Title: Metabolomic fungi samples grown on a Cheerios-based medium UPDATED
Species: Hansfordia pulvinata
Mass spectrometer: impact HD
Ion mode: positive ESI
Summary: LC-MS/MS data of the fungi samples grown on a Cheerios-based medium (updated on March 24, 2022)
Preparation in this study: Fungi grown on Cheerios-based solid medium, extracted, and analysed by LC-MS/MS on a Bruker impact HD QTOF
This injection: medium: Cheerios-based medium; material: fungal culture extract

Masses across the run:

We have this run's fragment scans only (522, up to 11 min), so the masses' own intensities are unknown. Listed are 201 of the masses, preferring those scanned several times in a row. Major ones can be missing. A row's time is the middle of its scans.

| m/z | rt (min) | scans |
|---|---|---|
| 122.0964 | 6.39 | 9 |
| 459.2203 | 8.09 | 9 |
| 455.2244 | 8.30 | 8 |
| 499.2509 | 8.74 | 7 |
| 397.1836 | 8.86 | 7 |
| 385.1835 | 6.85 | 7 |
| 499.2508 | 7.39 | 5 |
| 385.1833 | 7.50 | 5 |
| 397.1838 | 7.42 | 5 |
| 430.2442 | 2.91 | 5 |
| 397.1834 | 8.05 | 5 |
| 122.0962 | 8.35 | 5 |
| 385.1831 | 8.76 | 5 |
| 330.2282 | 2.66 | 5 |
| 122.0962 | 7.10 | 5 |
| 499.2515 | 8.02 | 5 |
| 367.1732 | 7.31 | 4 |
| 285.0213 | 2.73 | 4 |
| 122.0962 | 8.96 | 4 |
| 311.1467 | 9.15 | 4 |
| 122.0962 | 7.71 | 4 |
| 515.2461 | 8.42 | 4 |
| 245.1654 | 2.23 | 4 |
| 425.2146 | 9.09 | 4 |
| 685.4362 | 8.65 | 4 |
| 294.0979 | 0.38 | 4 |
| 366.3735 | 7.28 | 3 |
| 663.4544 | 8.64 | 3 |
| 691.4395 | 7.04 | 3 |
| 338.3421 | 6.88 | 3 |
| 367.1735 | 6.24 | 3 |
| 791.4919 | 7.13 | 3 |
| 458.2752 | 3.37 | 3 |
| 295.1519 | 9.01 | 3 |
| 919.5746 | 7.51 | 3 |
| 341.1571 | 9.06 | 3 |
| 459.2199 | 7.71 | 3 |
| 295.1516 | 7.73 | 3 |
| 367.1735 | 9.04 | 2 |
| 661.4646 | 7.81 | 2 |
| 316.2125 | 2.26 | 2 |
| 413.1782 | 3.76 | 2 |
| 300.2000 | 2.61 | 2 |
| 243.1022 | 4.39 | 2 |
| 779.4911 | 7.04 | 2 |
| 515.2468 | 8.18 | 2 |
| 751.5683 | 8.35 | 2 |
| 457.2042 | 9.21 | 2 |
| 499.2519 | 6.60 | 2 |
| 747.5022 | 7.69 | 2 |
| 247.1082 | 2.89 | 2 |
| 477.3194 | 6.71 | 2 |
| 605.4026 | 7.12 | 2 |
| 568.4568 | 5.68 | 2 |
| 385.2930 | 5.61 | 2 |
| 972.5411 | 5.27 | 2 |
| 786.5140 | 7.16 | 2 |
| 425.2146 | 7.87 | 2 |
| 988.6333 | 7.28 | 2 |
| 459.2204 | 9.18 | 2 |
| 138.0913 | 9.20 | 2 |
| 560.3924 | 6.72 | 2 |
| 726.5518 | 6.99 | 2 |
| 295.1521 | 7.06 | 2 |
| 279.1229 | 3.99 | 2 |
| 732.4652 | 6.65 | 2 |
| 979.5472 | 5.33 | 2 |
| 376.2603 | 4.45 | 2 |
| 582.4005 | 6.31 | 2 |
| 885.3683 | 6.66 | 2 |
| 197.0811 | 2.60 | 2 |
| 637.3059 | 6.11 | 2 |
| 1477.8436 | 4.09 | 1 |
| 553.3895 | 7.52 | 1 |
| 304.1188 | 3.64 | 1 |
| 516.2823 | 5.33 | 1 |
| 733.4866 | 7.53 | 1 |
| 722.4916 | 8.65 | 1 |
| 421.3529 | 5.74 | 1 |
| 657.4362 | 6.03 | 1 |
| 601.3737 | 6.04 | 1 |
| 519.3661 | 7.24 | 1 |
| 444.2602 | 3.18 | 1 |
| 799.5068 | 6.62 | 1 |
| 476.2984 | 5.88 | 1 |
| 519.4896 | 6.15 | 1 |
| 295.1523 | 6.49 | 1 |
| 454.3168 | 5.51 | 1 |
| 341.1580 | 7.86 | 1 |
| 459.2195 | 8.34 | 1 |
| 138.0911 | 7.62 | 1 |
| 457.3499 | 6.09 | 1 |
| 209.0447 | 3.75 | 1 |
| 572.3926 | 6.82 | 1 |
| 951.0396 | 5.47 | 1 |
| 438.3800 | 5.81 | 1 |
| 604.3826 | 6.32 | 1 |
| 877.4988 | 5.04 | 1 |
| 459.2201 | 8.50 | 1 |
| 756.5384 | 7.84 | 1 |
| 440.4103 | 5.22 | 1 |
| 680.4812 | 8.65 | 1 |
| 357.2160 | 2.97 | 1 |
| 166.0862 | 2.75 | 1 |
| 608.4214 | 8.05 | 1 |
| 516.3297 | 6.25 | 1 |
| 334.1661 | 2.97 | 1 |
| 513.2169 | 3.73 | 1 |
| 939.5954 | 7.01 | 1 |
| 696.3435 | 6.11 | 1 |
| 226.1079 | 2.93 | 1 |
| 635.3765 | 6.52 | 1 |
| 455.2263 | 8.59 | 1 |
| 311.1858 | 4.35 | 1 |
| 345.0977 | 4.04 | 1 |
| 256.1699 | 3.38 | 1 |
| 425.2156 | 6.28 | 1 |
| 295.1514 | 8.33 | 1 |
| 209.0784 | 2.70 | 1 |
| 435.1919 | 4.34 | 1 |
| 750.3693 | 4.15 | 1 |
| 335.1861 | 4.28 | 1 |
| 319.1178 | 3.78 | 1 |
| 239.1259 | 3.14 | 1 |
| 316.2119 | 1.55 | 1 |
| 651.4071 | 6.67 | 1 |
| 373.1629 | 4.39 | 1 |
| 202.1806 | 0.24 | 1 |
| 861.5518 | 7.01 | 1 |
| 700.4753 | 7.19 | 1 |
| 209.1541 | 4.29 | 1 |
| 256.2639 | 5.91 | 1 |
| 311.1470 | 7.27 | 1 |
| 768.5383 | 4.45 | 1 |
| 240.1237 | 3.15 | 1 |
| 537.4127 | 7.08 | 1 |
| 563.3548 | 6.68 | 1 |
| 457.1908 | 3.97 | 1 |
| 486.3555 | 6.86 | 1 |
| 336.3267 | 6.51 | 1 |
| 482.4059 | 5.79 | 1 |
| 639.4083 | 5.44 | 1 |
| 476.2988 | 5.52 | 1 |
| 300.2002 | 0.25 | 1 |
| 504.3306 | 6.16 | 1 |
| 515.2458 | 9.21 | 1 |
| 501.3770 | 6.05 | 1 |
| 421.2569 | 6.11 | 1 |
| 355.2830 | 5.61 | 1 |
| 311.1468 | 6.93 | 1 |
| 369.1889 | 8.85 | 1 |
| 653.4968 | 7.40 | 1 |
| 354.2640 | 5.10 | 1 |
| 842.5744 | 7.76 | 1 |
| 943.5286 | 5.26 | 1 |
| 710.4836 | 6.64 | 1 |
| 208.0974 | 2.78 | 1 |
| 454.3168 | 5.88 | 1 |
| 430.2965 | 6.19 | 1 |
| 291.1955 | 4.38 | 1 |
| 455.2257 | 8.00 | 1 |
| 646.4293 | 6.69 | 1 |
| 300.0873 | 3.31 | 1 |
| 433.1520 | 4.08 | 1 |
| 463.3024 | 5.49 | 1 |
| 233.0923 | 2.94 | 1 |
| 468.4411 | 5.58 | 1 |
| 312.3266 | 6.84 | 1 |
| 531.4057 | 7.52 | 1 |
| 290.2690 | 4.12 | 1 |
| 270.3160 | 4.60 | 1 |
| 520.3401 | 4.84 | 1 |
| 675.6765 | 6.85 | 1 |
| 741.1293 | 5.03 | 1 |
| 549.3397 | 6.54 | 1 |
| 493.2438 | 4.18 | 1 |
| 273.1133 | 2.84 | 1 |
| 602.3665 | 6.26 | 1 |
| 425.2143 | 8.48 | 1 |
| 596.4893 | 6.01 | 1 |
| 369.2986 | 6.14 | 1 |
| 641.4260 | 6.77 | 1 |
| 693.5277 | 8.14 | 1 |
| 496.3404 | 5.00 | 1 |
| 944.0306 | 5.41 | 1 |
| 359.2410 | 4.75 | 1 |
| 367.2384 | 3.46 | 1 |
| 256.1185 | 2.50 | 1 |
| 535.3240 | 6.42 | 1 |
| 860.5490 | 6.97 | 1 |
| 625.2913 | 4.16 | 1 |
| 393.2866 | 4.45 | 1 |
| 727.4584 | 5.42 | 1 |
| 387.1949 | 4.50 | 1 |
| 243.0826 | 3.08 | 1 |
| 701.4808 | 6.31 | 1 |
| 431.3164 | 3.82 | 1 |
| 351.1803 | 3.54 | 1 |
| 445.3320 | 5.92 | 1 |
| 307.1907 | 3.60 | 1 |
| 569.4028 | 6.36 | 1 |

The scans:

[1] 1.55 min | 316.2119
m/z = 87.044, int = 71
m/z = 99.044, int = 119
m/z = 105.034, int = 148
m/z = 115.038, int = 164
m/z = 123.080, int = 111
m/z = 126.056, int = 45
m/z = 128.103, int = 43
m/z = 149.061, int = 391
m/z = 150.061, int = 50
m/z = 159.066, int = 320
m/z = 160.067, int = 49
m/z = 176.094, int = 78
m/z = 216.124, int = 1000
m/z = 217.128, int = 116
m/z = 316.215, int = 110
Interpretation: Tentatively COC(=O)CCC(=O)OCCN1C(C)(C)CC(O)CC1(C)C or a related isomer (C16H29NO5, [M+H]+).
Ranked candidates for C16H29NO5 [M+H]+:
COC(=O)CCC(=O)OCCN1C(C)(C)CC(O)CC1(C)C (41%)
C=C(CC(=O)OC)OOCCN1C(C)(C)CC(O)CC1(C)C (7%)
COC(=O)CCC(=O)OCCN1C(C)(C)CCC(O)C1(C)C (5%)
something else (47%)
Fragment ions:
316.215 C16H30NO5+ precursor
216.124 C10H18NO4+
159.066 C7H11O4+
149.061 C9H9O2+
126.056 C6H8NO2+
115.038 C5H7O3+
105.034 C7H5O+
99.044 C5H7O2+
87.044 C4H7O2+

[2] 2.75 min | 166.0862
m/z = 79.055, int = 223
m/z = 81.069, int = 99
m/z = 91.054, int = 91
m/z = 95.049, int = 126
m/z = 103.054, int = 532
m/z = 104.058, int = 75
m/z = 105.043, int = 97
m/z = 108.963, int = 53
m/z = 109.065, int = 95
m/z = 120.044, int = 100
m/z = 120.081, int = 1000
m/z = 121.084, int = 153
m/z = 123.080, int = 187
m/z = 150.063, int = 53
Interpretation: [M+H]+ of C9H11NO2; probably Phenylalanine, NC(Cc1ccccc1)C(=O)O or a near isomer. Class: Carboxylic acids and derivatives.
Ranked candidates for C9H11NO2 [M+H]+:
Phenylalanine, NC(Cc1ccccc1)C(=O)O (43%)
something else (57%)
Fragment ions:
120.081 C8H10N+ (loss of CH2O2)
120.044 C7H6NO+ (loss of C2H6O)
109.065 C7H9O+ (loss of C2H3NO)
103.054 C8H7+ (loss of CH5NO2)
95.049 C6H7O+ (loss of C3H5NO)
91.054 C7H7+ (loss of C2H5NO2)
81.069 C6H9+ (loss of C3H3NO2)
79.055 C6H7+ (loss of C3H5NO2)

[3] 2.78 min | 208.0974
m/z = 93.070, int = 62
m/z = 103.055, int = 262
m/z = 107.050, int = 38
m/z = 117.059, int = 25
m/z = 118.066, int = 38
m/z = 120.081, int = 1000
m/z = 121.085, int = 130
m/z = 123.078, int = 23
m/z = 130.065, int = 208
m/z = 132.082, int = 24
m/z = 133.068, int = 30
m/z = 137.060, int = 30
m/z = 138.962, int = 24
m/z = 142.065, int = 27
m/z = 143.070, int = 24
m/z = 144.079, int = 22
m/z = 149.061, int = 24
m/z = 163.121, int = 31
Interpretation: [M+H]+ of C11H13NO3, probably N-acetylphenylalanine, CC(=O)NC(Cc1ccccc1)C(=O)O. Class: Carboxylic acids and derivatives.
Ranked candidates for C11H13NO3 [M+H]+:
N-acetylphenylalanine, CC(=O)NC(Cc1ccccc1)C(=O)O (86%)
something else (14%)
Fragment ions:
130.065 C9H8N+ (loss of C2H6O3)
120.081 C8H10N+ phenylalanine immonium
103.055 C8H7+
93.070 C7H9+

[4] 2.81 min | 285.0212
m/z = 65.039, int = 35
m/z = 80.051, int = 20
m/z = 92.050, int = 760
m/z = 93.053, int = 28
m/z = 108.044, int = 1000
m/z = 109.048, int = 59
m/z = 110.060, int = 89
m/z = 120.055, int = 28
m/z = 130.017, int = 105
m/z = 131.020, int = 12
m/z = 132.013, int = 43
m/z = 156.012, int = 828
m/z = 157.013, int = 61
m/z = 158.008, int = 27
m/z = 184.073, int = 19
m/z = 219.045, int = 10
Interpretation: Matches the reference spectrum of Sulfachloropyridazine. Formula C10H9ClN4O2S, ion [M+H]+, structure Nc1ccc(S(=O)(=O)Nc2ccc(Cl)nn2)cc1. Compound class: Benzenoids / Benzene and substituted derivatives.
Fragment ions:
156.012 C6H6NO2S+
130.017 C4H5ClN3+
120.055 C6H6N3+
110.060 C6H8NO+
108.044 C6H6NO+
92.050 C6H6N+
80.051 C5H6N+
65.039 C5H5+

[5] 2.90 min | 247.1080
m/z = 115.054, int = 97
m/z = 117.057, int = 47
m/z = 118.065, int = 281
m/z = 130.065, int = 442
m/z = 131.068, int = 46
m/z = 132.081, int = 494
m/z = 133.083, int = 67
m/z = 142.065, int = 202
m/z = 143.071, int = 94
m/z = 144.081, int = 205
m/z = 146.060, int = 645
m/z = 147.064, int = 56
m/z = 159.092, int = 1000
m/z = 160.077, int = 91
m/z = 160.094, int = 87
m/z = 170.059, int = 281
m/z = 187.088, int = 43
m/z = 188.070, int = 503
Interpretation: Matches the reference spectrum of N-Acetyltryptophan. Formula C13H14N2O3, ion [M+H]+, structure CC(=O)NC(Cc1c[nH]c2ccccc12)C(=O)O. Class: Organic acids and derivatives > Carboxylic acids and derivatives.
Fragment ions:
188.070 C11H10NO2+ (loss of C2H5NO)
187.088 C11H11N2O+ (loss of C2H4O2)
170.059 C11H8NO+ (loss of C2H7NO2)
160.077 C10H10NO+ (loss of C3H5NO2)
159.092 C10H11N2+ tryptophan immonium
146.060 C9H8NO+
144.081 C10H10N+
142.065 C10H8N+
132.081 C9H10N+
130.065 C9H8N+ indolylmethyl (quinolinium)
118.065 C8H8N+
115.054 C9H7+

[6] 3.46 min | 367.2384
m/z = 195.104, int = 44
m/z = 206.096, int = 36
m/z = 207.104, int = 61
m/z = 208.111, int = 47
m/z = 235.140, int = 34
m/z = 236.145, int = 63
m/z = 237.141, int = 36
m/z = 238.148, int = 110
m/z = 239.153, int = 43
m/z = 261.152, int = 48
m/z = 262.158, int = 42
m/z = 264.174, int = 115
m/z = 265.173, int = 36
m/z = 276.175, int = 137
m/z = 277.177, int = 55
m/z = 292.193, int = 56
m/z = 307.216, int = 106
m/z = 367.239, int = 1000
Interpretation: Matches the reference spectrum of Fumigaclavine C. Formula C23H30N2O2, ion [M+H]+, structure C=CC(C)(C)c1[nH]c2cccc3c2c1CC1C3C(OC(C)=O)C(C)CN1C. Belongs to Ergoline and derivatives.
Fragment ions:
367.239 C23H31N2O2+ precursor
307.216 C21H27N2+ (loss of C2H4O2)
292.193 C20H24N2+•
276.175 C20H22N+ (loss of C3H9NO2)
264.174 C19H22N+
262.158 C19H20N+
261.152 C19H19N+•
238.148 C16H18N2+•
236.145 C17H18N+
208.111 C15H14N+
207.104 C15H13N+•
206.096 C15H12N+

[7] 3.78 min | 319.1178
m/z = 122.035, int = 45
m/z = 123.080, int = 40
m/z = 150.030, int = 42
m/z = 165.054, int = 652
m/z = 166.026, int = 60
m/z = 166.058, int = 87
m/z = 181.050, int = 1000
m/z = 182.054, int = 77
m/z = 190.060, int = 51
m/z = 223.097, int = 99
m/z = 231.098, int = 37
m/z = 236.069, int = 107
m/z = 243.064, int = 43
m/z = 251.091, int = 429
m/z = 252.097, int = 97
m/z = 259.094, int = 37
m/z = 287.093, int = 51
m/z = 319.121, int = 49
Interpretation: Putatively Dechlorogriseofulvin (C17H18O6, [M+H]+): COC1=CC(=O)CC(C)C12Oc1cc(OC)cc(OC)c1C2=O. (Benzofurans).
Fragment ions:
319.121 C17H19O6+ precursor
287.093 C16H15O5+ (loss of CH4O)
251.091 C13H15O5+ (loss of C4H4O)
243.064 C14H11O4+ (loss of C3H8O2)
236.069 C12H12O5+•
223.097 C12H15O4+ (loss of C5H4O2)
181.050 C9H9O4+
165.054 C9H9O3+

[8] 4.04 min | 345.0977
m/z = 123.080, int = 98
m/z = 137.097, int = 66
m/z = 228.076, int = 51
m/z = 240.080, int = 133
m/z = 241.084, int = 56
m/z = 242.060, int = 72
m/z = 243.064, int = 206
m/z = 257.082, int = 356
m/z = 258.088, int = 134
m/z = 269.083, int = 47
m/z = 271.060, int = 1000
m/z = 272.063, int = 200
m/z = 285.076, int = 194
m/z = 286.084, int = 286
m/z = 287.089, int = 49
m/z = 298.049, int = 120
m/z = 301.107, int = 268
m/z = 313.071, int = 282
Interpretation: Level 2: Trypacidin | C18H16O7 | [M+H]+ | COC(=O)C1=CC(=O)C=C(OC)C12Oc1cc(C)cc(OC)c1C2=O. (Organoheterocyclic compounds > Benzofurans).
Fragment ions:
313.071 C17H13O6+ (loss of CH4O)
301.107 C17H17O5+ (loss of CO2)
298.049 C16H10O6+•
286.084 C16H14O5+•
285.076 C16H13O5+ (loss of C2H4O2)
271.060 C15H11O5+ (loss of C3H6O2)
269.083 C16H13O4+ (loss of C2H4O3)
257.082 C15H13O4+ (loss of C3H4O3)
243.064 C14H11O4+
240.080 C15H12O3+•

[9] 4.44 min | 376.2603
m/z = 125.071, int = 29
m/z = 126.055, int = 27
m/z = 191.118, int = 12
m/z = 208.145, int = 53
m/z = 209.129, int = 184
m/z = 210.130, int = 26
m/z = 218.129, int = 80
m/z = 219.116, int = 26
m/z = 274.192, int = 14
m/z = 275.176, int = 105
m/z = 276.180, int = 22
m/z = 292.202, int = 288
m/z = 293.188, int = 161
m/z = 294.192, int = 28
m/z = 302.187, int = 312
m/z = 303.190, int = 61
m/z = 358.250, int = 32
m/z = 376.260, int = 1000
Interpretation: [M+H]+ of C21H33N3O3, probably CC(C)(C)C(=O)Nc1cc(NC(=O)C(C)(C)C)cc(NC(=O)C(C)(C)C)c1. Class: Benzene and substituted derivatives.
Ranked candidates for C21H33N3O3 [M+H]+:
CC(C)(C)C(=O)Nc1cc(NC(=O)C(C)(C)C)cc(NC(=O)C(C)(C)C)c1 (71%)
something else (29%)
Fragment ions:
376.260 C21H34N3O3+ precursor
358.250 C21H32N3O2+ (loss of H2O)
302.187 C17H24N3O2+ (loss of C4H10O)
292.202 C16H26N3O2+ (loss of C5H8O)
275.176 C16H23N2O2+
274.192 C16H24N3O+
218.129 C12H16N3O+
209.129 C11H17N2O2+
208.145 C11H18N3O+
126.055 C6H8NO2+
125.071 C6H9N2O+

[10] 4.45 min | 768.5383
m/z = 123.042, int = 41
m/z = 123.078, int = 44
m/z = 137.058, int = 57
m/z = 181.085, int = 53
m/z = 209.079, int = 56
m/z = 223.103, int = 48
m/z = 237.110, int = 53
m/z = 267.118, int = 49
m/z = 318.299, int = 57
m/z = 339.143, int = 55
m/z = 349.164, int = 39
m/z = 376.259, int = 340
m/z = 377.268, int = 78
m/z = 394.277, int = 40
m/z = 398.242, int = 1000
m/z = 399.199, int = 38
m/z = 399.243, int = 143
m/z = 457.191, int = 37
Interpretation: Appears at about the same time as scan 9, and the two masses fit one molecule, C21H33N3O3, as [M+H]+ there and [2M+NH4]+ here. Tentatively CC(C)(C)C(=O)Nc1cc(NC(=O)C(C)(C)C)cc(NC(=O)C(C)(C)C)c1 (C21H33N3O3, [2M+NH4]+). Class: Benzene and substituted derivatives. Another ion of the same compound would help confirm this.
Fragment ions:
267.118 C21H15+

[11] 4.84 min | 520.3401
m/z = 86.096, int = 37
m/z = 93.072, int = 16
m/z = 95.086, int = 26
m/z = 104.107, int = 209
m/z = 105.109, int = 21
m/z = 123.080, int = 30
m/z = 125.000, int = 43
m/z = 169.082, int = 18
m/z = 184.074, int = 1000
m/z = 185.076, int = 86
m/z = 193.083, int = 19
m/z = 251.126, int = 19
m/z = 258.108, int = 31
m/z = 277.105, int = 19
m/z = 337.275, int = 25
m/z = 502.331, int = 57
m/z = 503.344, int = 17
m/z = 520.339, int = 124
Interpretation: lysophosphatidylcholine; LPC 18:2; C26H50NO7P; [M+H]+.
Fragment ions:
520.339 C26H51NO7P+ precursor
502.331 C26H49NO6P+ (loss of H2O)
184.074 C5H15NO4P+
125.000 C2H6O4P+
104.107 C5H14NO+

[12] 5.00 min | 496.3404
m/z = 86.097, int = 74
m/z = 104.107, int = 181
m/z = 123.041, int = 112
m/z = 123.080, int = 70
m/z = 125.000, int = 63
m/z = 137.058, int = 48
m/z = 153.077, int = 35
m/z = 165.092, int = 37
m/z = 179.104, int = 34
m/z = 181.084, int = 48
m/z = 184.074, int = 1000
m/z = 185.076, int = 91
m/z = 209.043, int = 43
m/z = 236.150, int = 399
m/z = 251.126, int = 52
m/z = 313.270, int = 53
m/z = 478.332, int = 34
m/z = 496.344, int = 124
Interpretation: Lipid: LPC 16:0 (C24H50NO7P, [M+H]+).
Fragment ions:
496.344 C24H51NO7P+ precursor
184.074 C5H15NO4P+
125.000 C2H6O4P+
104.107 C5H14NO+
86.097 C5H12N+

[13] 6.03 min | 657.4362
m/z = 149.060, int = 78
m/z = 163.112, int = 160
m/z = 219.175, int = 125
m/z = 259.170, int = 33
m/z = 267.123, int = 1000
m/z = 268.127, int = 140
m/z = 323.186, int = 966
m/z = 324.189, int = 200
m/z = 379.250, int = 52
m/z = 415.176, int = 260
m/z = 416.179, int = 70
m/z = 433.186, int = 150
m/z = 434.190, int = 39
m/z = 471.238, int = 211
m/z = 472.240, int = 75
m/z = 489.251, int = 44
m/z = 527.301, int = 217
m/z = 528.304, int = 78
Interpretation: Tentatively CC(C)(C)c1cc(CCC(=O)OCC(CO)(CO)COC(=O)CCc2cc(C(C)(C)C)c(O)c(C(C)(C)C)c2)cc(C(C)(C)C)c1O (C39H60O8, [M+H]+). Class: Benzene and substituted derivatives.
Ranked candidates for C39H60O8 [M+H]+:
CC(C)(C)c1cc(CCC(=O)OCC(CO)(CO)COC(=O)CCc2cc(C(C)(C)C)c(O)c(C(C)(C)C)c2)cc(C(C)(C)C)c1O (65%)
CC(C)(C)c1cc(CCC(=O)OCC(C)(COC(=O)CCc2cc(C(C)(C)C)c(O)c(C(C)(C)C)c2)C(O)O)cc(C(C)(C)C)c1O (7%)
something else (28%)
Fragment ions:
527.301 C31H43O7+
489.251 C27H37O8+
471.238 C27H35O7+
433.186 C23H29O8+
415.176 C23H27O7+
379.250 C22H35O5+
323.186 C18H27O5+
267.123 C14H19O5+
219.175 C15H23O+
163.112 C11H15O+
149.060 C9H9O2+

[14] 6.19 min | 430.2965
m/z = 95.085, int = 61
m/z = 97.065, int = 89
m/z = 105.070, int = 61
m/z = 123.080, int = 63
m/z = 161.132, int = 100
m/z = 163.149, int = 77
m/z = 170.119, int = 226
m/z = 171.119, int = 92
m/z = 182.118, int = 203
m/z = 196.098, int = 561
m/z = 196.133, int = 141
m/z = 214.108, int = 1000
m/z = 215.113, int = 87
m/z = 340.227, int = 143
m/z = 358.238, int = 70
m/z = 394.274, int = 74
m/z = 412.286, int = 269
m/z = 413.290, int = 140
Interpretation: Level 3: C26H39NO4 | [M+H]+ | CCC(C)c1c(O)c(C(=O)C2C3C(C)CC(C)CC3C=CC2C2(C)OC2C)c(O)n1C or isomer.
Fragment ions:
413.290 C26H39NO3+•
412.286 C26H38NO3+ (loss of H2O)
394.274 C26H36NO2+ (loss of 2 H2O)
358.238 C22H32NO3+ (loss of C4H8O)
340.227 C22H30NO2+ (loss of C4H10O2)
214.108 C10H16NO4+
196.133 C11H18NO2+
196.098 C10H14NO3+
182.118 C10H16NO2+
170.119 C9H16NO2+
163.149 C12H19+
161.132 C12H17+
105.070 C8H9+
97.065 C6H9O+

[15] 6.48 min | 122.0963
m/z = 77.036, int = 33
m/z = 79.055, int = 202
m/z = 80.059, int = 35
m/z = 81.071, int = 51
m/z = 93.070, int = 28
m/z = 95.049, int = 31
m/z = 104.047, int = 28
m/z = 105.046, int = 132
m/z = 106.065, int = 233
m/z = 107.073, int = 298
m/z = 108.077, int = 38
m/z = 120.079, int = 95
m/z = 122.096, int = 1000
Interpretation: C8H12N+; most likely C8H11N as [M+H]+. No structure assigned. Class: Pyridines and derivatives.
Ranked candidates for C8H11N [M+H]+:
2,4,6-Trimethylpyridine, Cc1cc(C)nc(C)c1 (38%)
2,3,6-trimethylpyridine, Cc1ccc(C)c(C)n1 (4%)
something else (58%)
Fragment ions:
122.096 C8H12N+ precursor
107.073 C7H9N+•
106.065 C7H8N+ (loss of CH4)
93.070 C7H9+ (loss of CH3N)
81.071 C6H9+ (loss of C2H3N)
79.055 C6H7+ (loss of C2H5N)

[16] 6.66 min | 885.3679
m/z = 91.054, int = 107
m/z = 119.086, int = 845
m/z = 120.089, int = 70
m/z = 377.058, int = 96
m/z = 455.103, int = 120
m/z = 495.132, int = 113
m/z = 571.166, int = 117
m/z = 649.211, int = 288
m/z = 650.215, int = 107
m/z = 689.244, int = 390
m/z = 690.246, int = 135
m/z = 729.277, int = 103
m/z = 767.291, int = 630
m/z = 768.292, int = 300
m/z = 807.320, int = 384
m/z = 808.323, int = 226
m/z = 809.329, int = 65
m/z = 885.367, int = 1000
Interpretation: Tentatively CC(C)(c1ccccc1)c1ccc(OP2(=O)OCC3(CO2)COP(=O)(Oc2ccc(C(C)(C)c4ccccc4)cc2C(C)(C)c2ccccc2)OC3)c(C(C)(C)c2ccccc2)c1 (C53H58O8P2, [M+H]+).
Ranked candidates for C53H58O8P2 [M+H]+:
CC(C)(c1ccccc1)c1ccc(OP2(=O)OCC3(CO2)COP(=O)(Oc2ccc(C(C)(C)c4ccccc4)cc2C(C)(C)c2ccccc2)OC3)c(C(C)(C)c2ccccc2)c1 (55%)
something else (45%)
Fragment ions:
885.367 C53H59O8P2+ precursor
807.320 C47H53O8P2+ (loss of C6H6)
729.277 C41H47O8P2+
119.086 C9H11+
91.054 C7H7+

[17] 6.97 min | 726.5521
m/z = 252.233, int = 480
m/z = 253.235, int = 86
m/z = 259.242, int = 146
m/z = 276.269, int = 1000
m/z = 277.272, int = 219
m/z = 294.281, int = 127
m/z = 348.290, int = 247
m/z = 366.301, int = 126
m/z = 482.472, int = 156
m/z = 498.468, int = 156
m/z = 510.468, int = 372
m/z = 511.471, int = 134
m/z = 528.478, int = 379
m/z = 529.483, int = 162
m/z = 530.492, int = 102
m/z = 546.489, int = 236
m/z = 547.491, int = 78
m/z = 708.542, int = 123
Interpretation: [M+H]+ of HexCer 35:3;O3, C41H75NO9.
Fragment ions:
708.542 C41H74NO8+ (loss of H2O)
546.489 C35H64NO3+
530.492 C35H64NO2+
528.478 C35H62NO2+
498.468 C34H60NO+
482.472 C34H60N+
366.301 C22H40NO3+
348.290 C22H38NO2+
294.281 C19H36NO+
276.269 C19H34N+
259.242 C19H31+
252.233 C16H30NO+

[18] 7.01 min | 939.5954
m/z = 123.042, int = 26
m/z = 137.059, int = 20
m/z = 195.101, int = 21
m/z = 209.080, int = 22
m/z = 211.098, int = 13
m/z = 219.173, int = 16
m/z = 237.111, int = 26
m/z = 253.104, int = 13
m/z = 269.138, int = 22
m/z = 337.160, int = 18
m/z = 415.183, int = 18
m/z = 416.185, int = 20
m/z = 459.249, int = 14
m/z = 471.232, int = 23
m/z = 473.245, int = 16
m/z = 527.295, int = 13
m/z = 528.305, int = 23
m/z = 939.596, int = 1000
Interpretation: Tentatively CC(C)(C)c1cc(CCC(=O)OCC(CO)(COC(=O)CCc2cc(C(C)(C)C)c(O)c(C(C)(C)C)c2)COC(=O)CCc2cc(C(C)(C)C)c(O)c(C(C)(C)C)c2)cc(C(C)(C)C)c1O (C56H84O10, [M+Na]+). Another ion of the same compound would help confirm this.
Fragment ions:
939.596 C56H84NaO10+ precursor
527.295 C29H44NaO7+
459.249 C28H36NaO4+
416.185 C23H28O7+•
269.138 C14H21O5+
253.104 C11H18NaO5+
219.173 C13H24NaO+
211.098 C11H15O4+

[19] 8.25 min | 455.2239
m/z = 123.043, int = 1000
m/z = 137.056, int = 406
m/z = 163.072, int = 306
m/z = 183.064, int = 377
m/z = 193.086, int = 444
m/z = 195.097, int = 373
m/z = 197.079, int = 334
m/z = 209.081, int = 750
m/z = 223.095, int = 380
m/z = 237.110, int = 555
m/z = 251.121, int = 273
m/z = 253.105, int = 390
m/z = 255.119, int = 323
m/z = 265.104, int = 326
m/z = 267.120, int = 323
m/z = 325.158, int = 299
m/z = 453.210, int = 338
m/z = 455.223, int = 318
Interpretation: C21H36NaO9+; most likely C21H36O9 as [M+Na]+. No structure assigned.
Fragment ions:
455.223 C21H36NaO9+ precursor
267.120 C12H20NaO5+
265.104 C12H18NaO5+
255.119 C11H20NaO5+
253.105 C11H18NaO5+
223.095 C10H16NaO4+
197.079 C8H14NaO4+
193.086 C11H13O3+
163.072 C8H12NaO2+

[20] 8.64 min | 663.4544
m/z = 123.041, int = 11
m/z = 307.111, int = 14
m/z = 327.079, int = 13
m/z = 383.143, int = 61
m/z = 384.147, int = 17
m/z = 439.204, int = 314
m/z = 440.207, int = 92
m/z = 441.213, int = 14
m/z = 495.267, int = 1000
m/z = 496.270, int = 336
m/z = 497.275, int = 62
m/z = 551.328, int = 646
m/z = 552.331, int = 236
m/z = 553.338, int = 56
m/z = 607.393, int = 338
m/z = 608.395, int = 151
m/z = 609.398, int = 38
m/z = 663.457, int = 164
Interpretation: C42H63O4P, seen as [M+H]+. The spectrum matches Tris(2,4-di-tert-butylphenyl)phosphate, CC(C)(C)c1ccc(OP(=O)(Oc2ccc(C(C)(C)C)cc2C(C)(C)C)Oc2ccc(C(C)(C)C)cc2C(C)(C)C)c(C(C)(C)C)c1 (MSI level 2). Compound class: Organic phosphoric acids and derivatives.
Fragment ions:
663.457 C42H64O4P+ precursor
607.393 C38H56O4P+ (loss of C4H8)
551.328 C34H48O4P+
495.267 C30H40O4P+
439.204 C26H32O4P+
383.143 C22H24O4P+

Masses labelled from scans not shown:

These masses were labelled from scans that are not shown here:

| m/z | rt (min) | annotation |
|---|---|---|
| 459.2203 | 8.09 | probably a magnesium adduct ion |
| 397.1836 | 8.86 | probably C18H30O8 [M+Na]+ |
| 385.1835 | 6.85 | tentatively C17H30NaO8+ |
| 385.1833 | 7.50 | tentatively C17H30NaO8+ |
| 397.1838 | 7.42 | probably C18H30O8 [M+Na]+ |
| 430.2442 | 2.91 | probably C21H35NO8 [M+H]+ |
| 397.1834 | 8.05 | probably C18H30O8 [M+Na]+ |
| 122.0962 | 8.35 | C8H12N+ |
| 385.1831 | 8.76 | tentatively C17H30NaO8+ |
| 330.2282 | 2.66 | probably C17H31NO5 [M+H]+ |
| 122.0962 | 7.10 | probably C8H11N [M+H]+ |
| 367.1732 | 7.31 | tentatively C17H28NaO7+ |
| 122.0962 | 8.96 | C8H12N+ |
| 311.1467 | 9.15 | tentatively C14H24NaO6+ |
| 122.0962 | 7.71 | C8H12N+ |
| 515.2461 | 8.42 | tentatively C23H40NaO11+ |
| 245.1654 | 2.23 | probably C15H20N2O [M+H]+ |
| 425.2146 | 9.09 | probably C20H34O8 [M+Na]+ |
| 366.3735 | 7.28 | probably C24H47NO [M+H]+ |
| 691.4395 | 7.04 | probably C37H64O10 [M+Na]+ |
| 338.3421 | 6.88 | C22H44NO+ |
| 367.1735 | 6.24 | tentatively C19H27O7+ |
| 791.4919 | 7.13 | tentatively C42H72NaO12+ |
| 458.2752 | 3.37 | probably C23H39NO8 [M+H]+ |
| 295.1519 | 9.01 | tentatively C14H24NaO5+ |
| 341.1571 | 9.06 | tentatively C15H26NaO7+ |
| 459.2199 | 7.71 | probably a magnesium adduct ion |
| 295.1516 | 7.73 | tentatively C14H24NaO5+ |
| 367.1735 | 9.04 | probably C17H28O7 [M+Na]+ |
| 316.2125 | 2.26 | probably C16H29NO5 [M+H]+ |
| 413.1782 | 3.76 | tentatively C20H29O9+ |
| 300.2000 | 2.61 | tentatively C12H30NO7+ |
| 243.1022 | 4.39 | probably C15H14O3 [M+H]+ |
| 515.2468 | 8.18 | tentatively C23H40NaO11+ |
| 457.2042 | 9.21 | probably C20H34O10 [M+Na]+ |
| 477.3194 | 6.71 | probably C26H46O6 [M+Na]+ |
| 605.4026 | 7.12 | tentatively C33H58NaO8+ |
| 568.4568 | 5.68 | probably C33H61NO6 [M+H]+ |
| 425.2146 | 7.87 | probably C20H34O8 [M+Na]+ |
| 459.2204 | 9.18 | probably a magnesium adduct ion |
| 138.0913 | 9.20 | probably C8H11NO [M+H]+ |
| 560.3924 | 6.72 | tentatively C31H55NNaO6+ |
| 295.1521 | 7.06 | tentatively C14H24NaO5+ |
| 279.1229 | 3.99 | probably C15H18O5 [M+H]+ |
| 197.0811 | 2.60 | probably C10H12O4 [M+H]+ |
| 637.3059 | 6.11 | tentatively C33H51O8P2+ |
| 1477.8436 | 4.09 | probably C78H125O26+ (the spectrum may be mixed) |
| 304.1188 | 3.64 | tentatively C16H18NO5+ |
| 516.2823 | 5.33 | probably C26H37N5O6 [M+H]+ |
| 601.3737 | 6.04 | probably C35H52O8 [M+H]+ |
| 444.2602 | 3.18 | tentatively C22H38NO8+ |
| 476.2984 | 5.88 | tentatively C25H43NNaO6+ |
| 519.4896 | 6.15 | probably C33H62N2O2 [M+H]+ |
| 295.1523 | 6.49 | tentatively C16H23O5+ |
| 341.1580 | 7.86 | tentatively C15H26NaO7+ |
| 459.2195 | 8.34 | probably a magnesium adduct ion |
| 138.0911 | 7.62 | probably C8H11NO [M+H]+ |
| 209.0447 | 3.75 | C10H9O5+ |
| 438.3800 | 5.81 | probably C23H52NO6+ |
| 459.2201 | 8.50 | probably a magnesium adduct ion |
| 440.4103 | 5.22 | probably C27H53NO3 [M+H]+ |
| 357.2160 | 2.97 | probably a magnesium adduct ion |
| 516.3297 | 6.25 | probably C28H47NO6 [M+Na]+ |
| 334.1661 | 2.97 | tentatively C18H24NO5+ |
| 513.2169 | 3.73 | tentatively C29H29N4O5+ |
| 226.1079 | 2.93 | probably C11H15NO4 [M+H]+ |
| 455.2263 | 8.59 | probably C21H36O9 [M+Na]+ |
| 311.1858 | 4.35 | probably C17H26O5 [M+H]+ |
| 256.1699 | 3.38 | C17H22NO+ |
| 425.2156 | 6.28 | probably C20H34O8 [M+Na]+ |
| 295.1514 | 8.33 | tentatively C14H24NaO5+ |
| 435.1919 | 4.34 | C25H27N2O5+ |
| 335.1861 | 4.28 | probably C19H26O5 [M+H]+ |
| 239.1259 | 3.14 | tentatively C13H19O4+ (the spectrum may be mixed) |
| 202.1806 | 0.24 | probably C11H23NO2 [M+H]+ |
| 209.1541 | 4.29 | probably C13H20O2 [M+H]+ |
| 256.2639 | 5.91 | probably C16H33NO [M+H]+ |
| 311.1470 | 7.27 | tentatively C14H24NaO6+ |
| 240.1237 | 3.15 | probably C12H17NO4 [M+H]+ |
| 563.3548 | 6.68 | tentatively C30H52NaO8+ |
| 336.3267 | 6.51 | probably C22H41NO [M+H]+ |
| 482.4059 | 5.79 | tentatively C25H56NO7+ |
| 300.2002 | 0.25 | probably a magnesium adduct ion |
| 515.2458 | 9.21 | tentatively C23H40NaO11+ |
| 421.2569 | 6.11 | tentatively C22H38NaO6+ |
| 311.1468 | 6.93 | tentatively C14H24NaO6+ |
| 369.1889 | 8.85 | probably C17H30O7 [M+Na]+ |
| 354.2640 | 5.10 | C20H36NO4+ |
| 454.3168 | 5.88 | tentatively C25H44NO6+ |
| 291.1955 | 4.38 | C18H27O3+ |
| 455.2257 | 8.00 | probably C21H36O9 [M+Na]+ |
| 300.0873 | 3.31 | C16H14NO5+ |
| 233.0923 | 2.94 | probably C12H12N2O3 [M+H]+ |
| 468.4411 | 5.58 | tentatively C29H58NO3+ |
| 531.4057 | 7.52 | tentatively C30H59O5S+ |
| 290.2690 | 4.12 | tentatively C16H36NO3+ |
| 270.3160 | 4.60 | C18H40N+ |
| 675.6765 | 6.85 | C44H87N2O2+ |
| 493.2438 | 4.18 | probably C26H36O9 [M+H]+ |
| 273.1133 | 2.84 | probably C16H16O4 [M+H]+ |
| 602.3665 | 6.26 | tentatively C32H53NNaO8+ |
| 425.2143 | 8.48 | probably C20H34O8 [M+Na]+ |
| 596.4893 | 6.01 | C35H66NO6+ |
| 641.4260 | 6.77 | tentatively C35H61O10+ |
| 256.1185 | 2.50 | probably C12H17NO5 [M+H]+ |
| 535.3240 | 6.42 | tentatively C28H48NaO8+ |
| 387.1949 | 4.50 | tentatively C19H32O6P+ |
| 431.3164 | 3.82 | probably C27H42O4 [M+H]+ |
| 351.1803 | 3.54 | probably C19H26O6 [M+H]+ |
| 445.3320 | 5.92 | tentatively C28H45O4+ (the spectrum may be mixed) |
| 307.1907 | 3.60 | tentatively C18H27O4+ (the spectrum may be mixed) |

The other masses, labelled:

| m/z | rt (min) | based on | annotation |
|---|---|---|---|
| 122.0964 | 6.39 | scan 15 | probably C8H11N [M+H]+ |
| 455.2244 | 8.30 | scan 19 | probably C21H36O9 [M+Na]+ |
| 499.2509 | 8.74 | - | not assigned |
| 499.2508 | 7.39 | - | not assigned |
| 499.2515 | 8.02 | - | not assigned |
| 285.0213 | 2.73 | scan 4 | putatively Sulfachloropyridazine, C10H9ClN4O2S [M+H]+, often an added standard |
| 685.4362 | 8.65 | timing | probably [M+Na]+ of the molecule that gives 663.4544 (putatively Tris(2,4-di-tert-butylphenyl)phosphate), usually a lab contaminant |
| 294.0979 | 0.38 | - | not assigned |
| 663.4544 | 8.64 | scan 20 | putatively Tris(2,4-di-tert-butylphenyl)phosphate, C42H63O4P [M+H]+, usually a lab contaminant |
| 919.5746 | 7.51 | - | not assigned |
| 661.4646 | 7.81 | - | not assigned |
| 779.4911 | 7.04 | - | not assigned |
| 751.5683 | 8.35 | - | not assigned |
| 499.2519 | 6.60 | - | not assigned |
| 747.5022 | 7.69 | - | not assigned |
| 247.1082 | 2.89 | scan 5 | putatively N-Acetyltryptophan, C13H14N2O3 [M+H]+ |
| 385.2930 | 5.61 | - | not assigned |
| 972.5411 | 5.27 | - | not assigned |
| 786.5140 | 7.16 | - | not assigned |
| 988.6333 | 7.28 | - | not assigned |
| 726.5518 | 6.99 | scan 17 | HexCer 35:3;O3, C41H75NO9 [M+H]+ |
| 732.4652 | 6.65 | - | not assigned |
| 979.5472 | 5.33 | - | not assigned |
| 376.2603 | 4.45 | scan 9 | likely CC(C)(C)C(=O)Nc1cc(NC(=O)C(C)(C)C)cc(NC(=O)C(C)(C)C)c1, C21H33N3O3 [M+H]+, usually a lab contaminant |
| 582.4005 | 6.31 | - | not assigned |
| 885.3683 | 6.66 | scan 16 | tentatively CC(C)(c1ccccc1)c1ccc(OP2(=O)OCC3(CO2)COP(=O)(Oc2ccc(C(C)(C)c4ccccc4)cc2C(C)(C)c2ccccc2)OC3)c(C(C)(C)c2ccccc2)c1, C53H58O8P2 [M+H]+, usually a lab contaminant |
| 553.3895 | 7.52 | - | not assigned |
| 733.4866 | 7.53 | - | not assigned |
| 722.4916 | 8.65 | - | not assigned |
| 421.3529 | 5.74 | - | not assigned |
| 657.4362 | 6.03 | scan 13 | tentatively CC(C)(C)c1cc(CCC(=O)OCC(CO)(CO)COC(=O)CCc2cc(C(C)(C)C)c(O)c(C(C)(C)C)c2)cc(C(C)(C)C)c1O, C39H60O8 [M+H]+, usually a lab contaminant |
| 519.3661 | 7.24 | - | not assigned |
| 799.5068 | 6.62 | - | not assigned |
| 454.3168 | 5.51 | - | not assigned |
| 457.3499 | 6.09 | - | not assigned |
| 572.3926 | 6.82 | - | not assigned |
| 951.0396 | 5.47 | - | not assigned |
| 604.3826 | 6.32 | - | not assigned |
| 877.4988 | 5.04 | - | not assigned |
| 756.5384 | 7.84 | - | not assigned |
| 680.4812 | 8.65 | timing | probably [M+NH4]+ of the molecule that gives 663.4544 (putatively Tris(2,4-di-tert-butylphenyl)phosphate), usually a lab contaminant |
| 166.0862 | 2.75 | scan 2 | likely Phenylalanine or an isomer, C9H11NO2 [M+H]+ |
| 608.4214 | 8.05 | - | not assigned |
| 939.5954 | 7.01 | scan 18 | tentatively CC(C)(C)c1cc(CCC(=O)OCC(CO)(COC(=O)CCc2cc(C(C)(C)C)c(O)c(C(C)(C)C)c2)COC(=O)CCc2cc(C(C)(C)C)c(O)c(C(C)(C)C)c2)cc(C(C)(C)C)c1O, C56H84O10 [M+Na]+, usually a lab contaminant |
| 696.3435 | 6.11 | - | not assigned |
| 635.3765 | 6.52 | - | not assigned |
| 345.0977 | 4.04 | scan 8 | putatively Trypacidin, C18H16O7 [M+H]+ |
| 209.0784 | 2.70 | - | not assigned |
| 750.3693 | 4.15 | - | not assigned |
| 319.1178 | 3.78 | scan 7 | putatively Dechlorogriseofulvin, C17H18O6 [M+H]+ |
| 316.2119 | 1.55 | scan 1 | tentatively COC(=O)CCC(=O)OCCN1C(C)(C)CC(O)CC1(C)C or an isomer, C16H29NO5 [M+H]+, usually a lab contaminant |
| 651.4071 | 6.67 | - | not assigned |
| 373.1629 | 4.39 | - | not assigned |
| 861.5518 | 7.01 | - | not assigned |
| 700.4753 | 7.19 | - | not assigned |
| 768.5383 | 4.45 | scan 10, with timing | probably [2M+NH4]+ of the molecule that gives 376.2603 (C21H33N3O3), usually a lab contaminant |
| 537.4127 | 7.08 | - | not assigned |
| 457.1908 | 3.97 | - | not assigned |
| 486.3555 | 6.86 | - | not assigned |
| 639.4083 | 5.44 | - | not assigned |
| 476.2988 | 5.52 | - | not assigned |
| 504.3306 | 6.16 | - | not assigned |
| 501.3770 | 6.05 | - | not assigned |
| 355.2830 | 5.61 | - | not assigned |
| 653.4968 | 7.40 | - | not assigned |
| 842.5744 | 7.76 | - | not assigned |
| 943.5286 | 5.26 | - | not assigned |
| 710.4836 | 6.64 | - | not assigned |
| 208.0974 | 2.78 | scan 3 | likely N-acetylphenylalanine, C11H13NO3 [M+H]+ |
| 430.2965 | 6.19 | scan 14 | tentatively CCC(C)c1c(O)c(C(=O)C2C3C(C)CC(C)CC3C=CC2C2(C)OC2C)c(O)n1C or an isomer, C26H39NO4 [M+H]+ |
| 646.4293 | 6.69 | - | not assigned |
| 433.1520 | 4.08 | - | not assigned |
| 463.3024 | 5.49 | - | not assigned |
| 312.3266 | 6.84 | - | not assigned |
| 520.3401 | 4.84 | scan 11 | LPC 18:2, C26H50NO7P [M+H]+ |
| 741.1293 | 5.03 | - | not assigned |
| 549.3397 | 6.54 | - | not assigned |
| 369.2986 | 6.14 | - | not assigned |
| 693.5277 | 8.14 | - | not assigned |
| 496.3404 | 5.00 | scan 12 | LPC 16:0, C24H50NO7P [M+H]+ |
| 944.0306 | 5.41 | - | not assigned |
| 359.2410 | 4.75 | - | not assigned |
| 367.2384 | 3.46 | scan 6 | putatively Fumigaclavine C, C23H30N2O2 [M+H]+ |
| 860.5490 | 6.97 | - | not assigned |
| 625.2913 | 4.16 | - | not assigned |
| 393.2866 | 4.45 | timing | probably [M+NH4]+ of the molecule that gives 376.2603 (C21H33N3O3), usually a lab contaminant |
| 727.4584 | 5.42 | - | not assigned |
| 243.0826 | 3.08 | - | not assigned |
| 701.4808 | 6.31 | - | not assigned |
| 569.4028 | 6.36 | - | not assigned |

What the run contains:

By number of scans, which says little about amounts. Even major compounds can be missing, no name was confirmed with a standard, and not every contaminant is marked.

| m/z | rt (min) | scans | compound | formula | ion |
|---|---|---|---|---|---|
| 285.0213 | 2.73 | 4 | putatively Sulfachloropyridazine, often an added standard | C10H9ClN4O2S | [M+H]+ |
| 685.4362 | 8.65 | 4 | putatively Tris(2,4-di-tert-butylphenyl)phosphate, usually a lab contaminant | C42H63O4P | probably [M+Na]+ |
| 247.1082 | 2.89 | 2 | putatively N-Acetyltryptophan | C13H14N2O3 | [M+H]+ |
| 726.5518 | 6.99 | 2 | HexCer 35:3;O3 | C41H75NO9 | [M+H]+ |
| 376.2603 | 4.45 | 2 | likely CC(C)(C)C(=O)Nc1cc(NC(=O)C(C)(C)C)cc(NC(=O)C(C)(C)C)c1, usually a lab contaminant | C21H33N3O3 | [M+H]+ |
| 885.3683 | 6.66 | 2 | tentatively CC(C)(c1ccccc1)c1ccc(OP2(=O)OCC3(CO2)COP(=O)(Oc2ccc(C(C)(C)c4ccccc4)cc2C(C)(C)c2ccccc2)OC3)c(C(C)(C)c2ccccc2)c1, usually a lab contaminant | C53H58O8P2 | [M+H]+ |
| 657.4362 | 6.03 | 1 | tentatively CC(C)(C)c1cc(CCC(=O)OCC(CO)(CO)COC(=O)CCc2cc(C(C)(C)C)c(O)c(C(C)(C)C)c2)cc(C(C)(C)C)c1O, usually a lab contaminant | C39H60O8 | [M+H]+ |
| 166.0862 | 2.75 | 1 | likely Phenylalanine or an isomer | C9H11NO2 | [M+H]+ |
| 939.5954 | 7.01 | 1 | tentatively CC(C)(C)c1cc(CCC(=O)OCC(CO)(COC(=O)CCc2cc(C(C)(C)C)c(O)c(C(C)(C)C)c2)COC(=O)CCc2cc(C(C)(C)C)c(O)c(C(C)(C)C)c2)cc(C(C)(C)C)c1O, usually a lab contaminant | C56H84O10 | [M+Na]+ |
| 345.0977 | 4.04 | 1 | putatively Trypacidin | C18H16O7 | [M+H]+ |
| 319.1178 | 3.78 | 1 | putatively Dechlorogriseofulvin | C17H18O6 | [M+H]+ |
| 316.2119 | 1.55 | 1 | tentatively COC(=O)CCC(=O)OCCN1C(C)(C)CC(O)CC1(C)C or an isomer, usually a lab contaminant | C16H29NO5 | [M+H]+ |
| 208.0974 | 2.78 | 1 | likely N-acetylphenylalanine | C11H13NO3 | [M+H]+ |
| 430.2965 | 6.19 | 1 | tentatively CCC(C)c1c(O)c(C(=O)C2C3C(C)CC(C)CC3C=CC2C2(C)OC2C)c(O)n1C or an isomer | C26H39NO4 | [M+H]+ |
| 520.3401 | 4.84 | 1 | LPC 18:2 | C26H50NO7P | [M+H]+ |
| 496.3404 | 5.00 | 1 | LPC 16:0 | C24H50NO7P | [M+H]+ |
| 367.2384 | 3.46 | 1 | putatively Fumigaclavine C | C23H30N2O2 | [M+H]+ |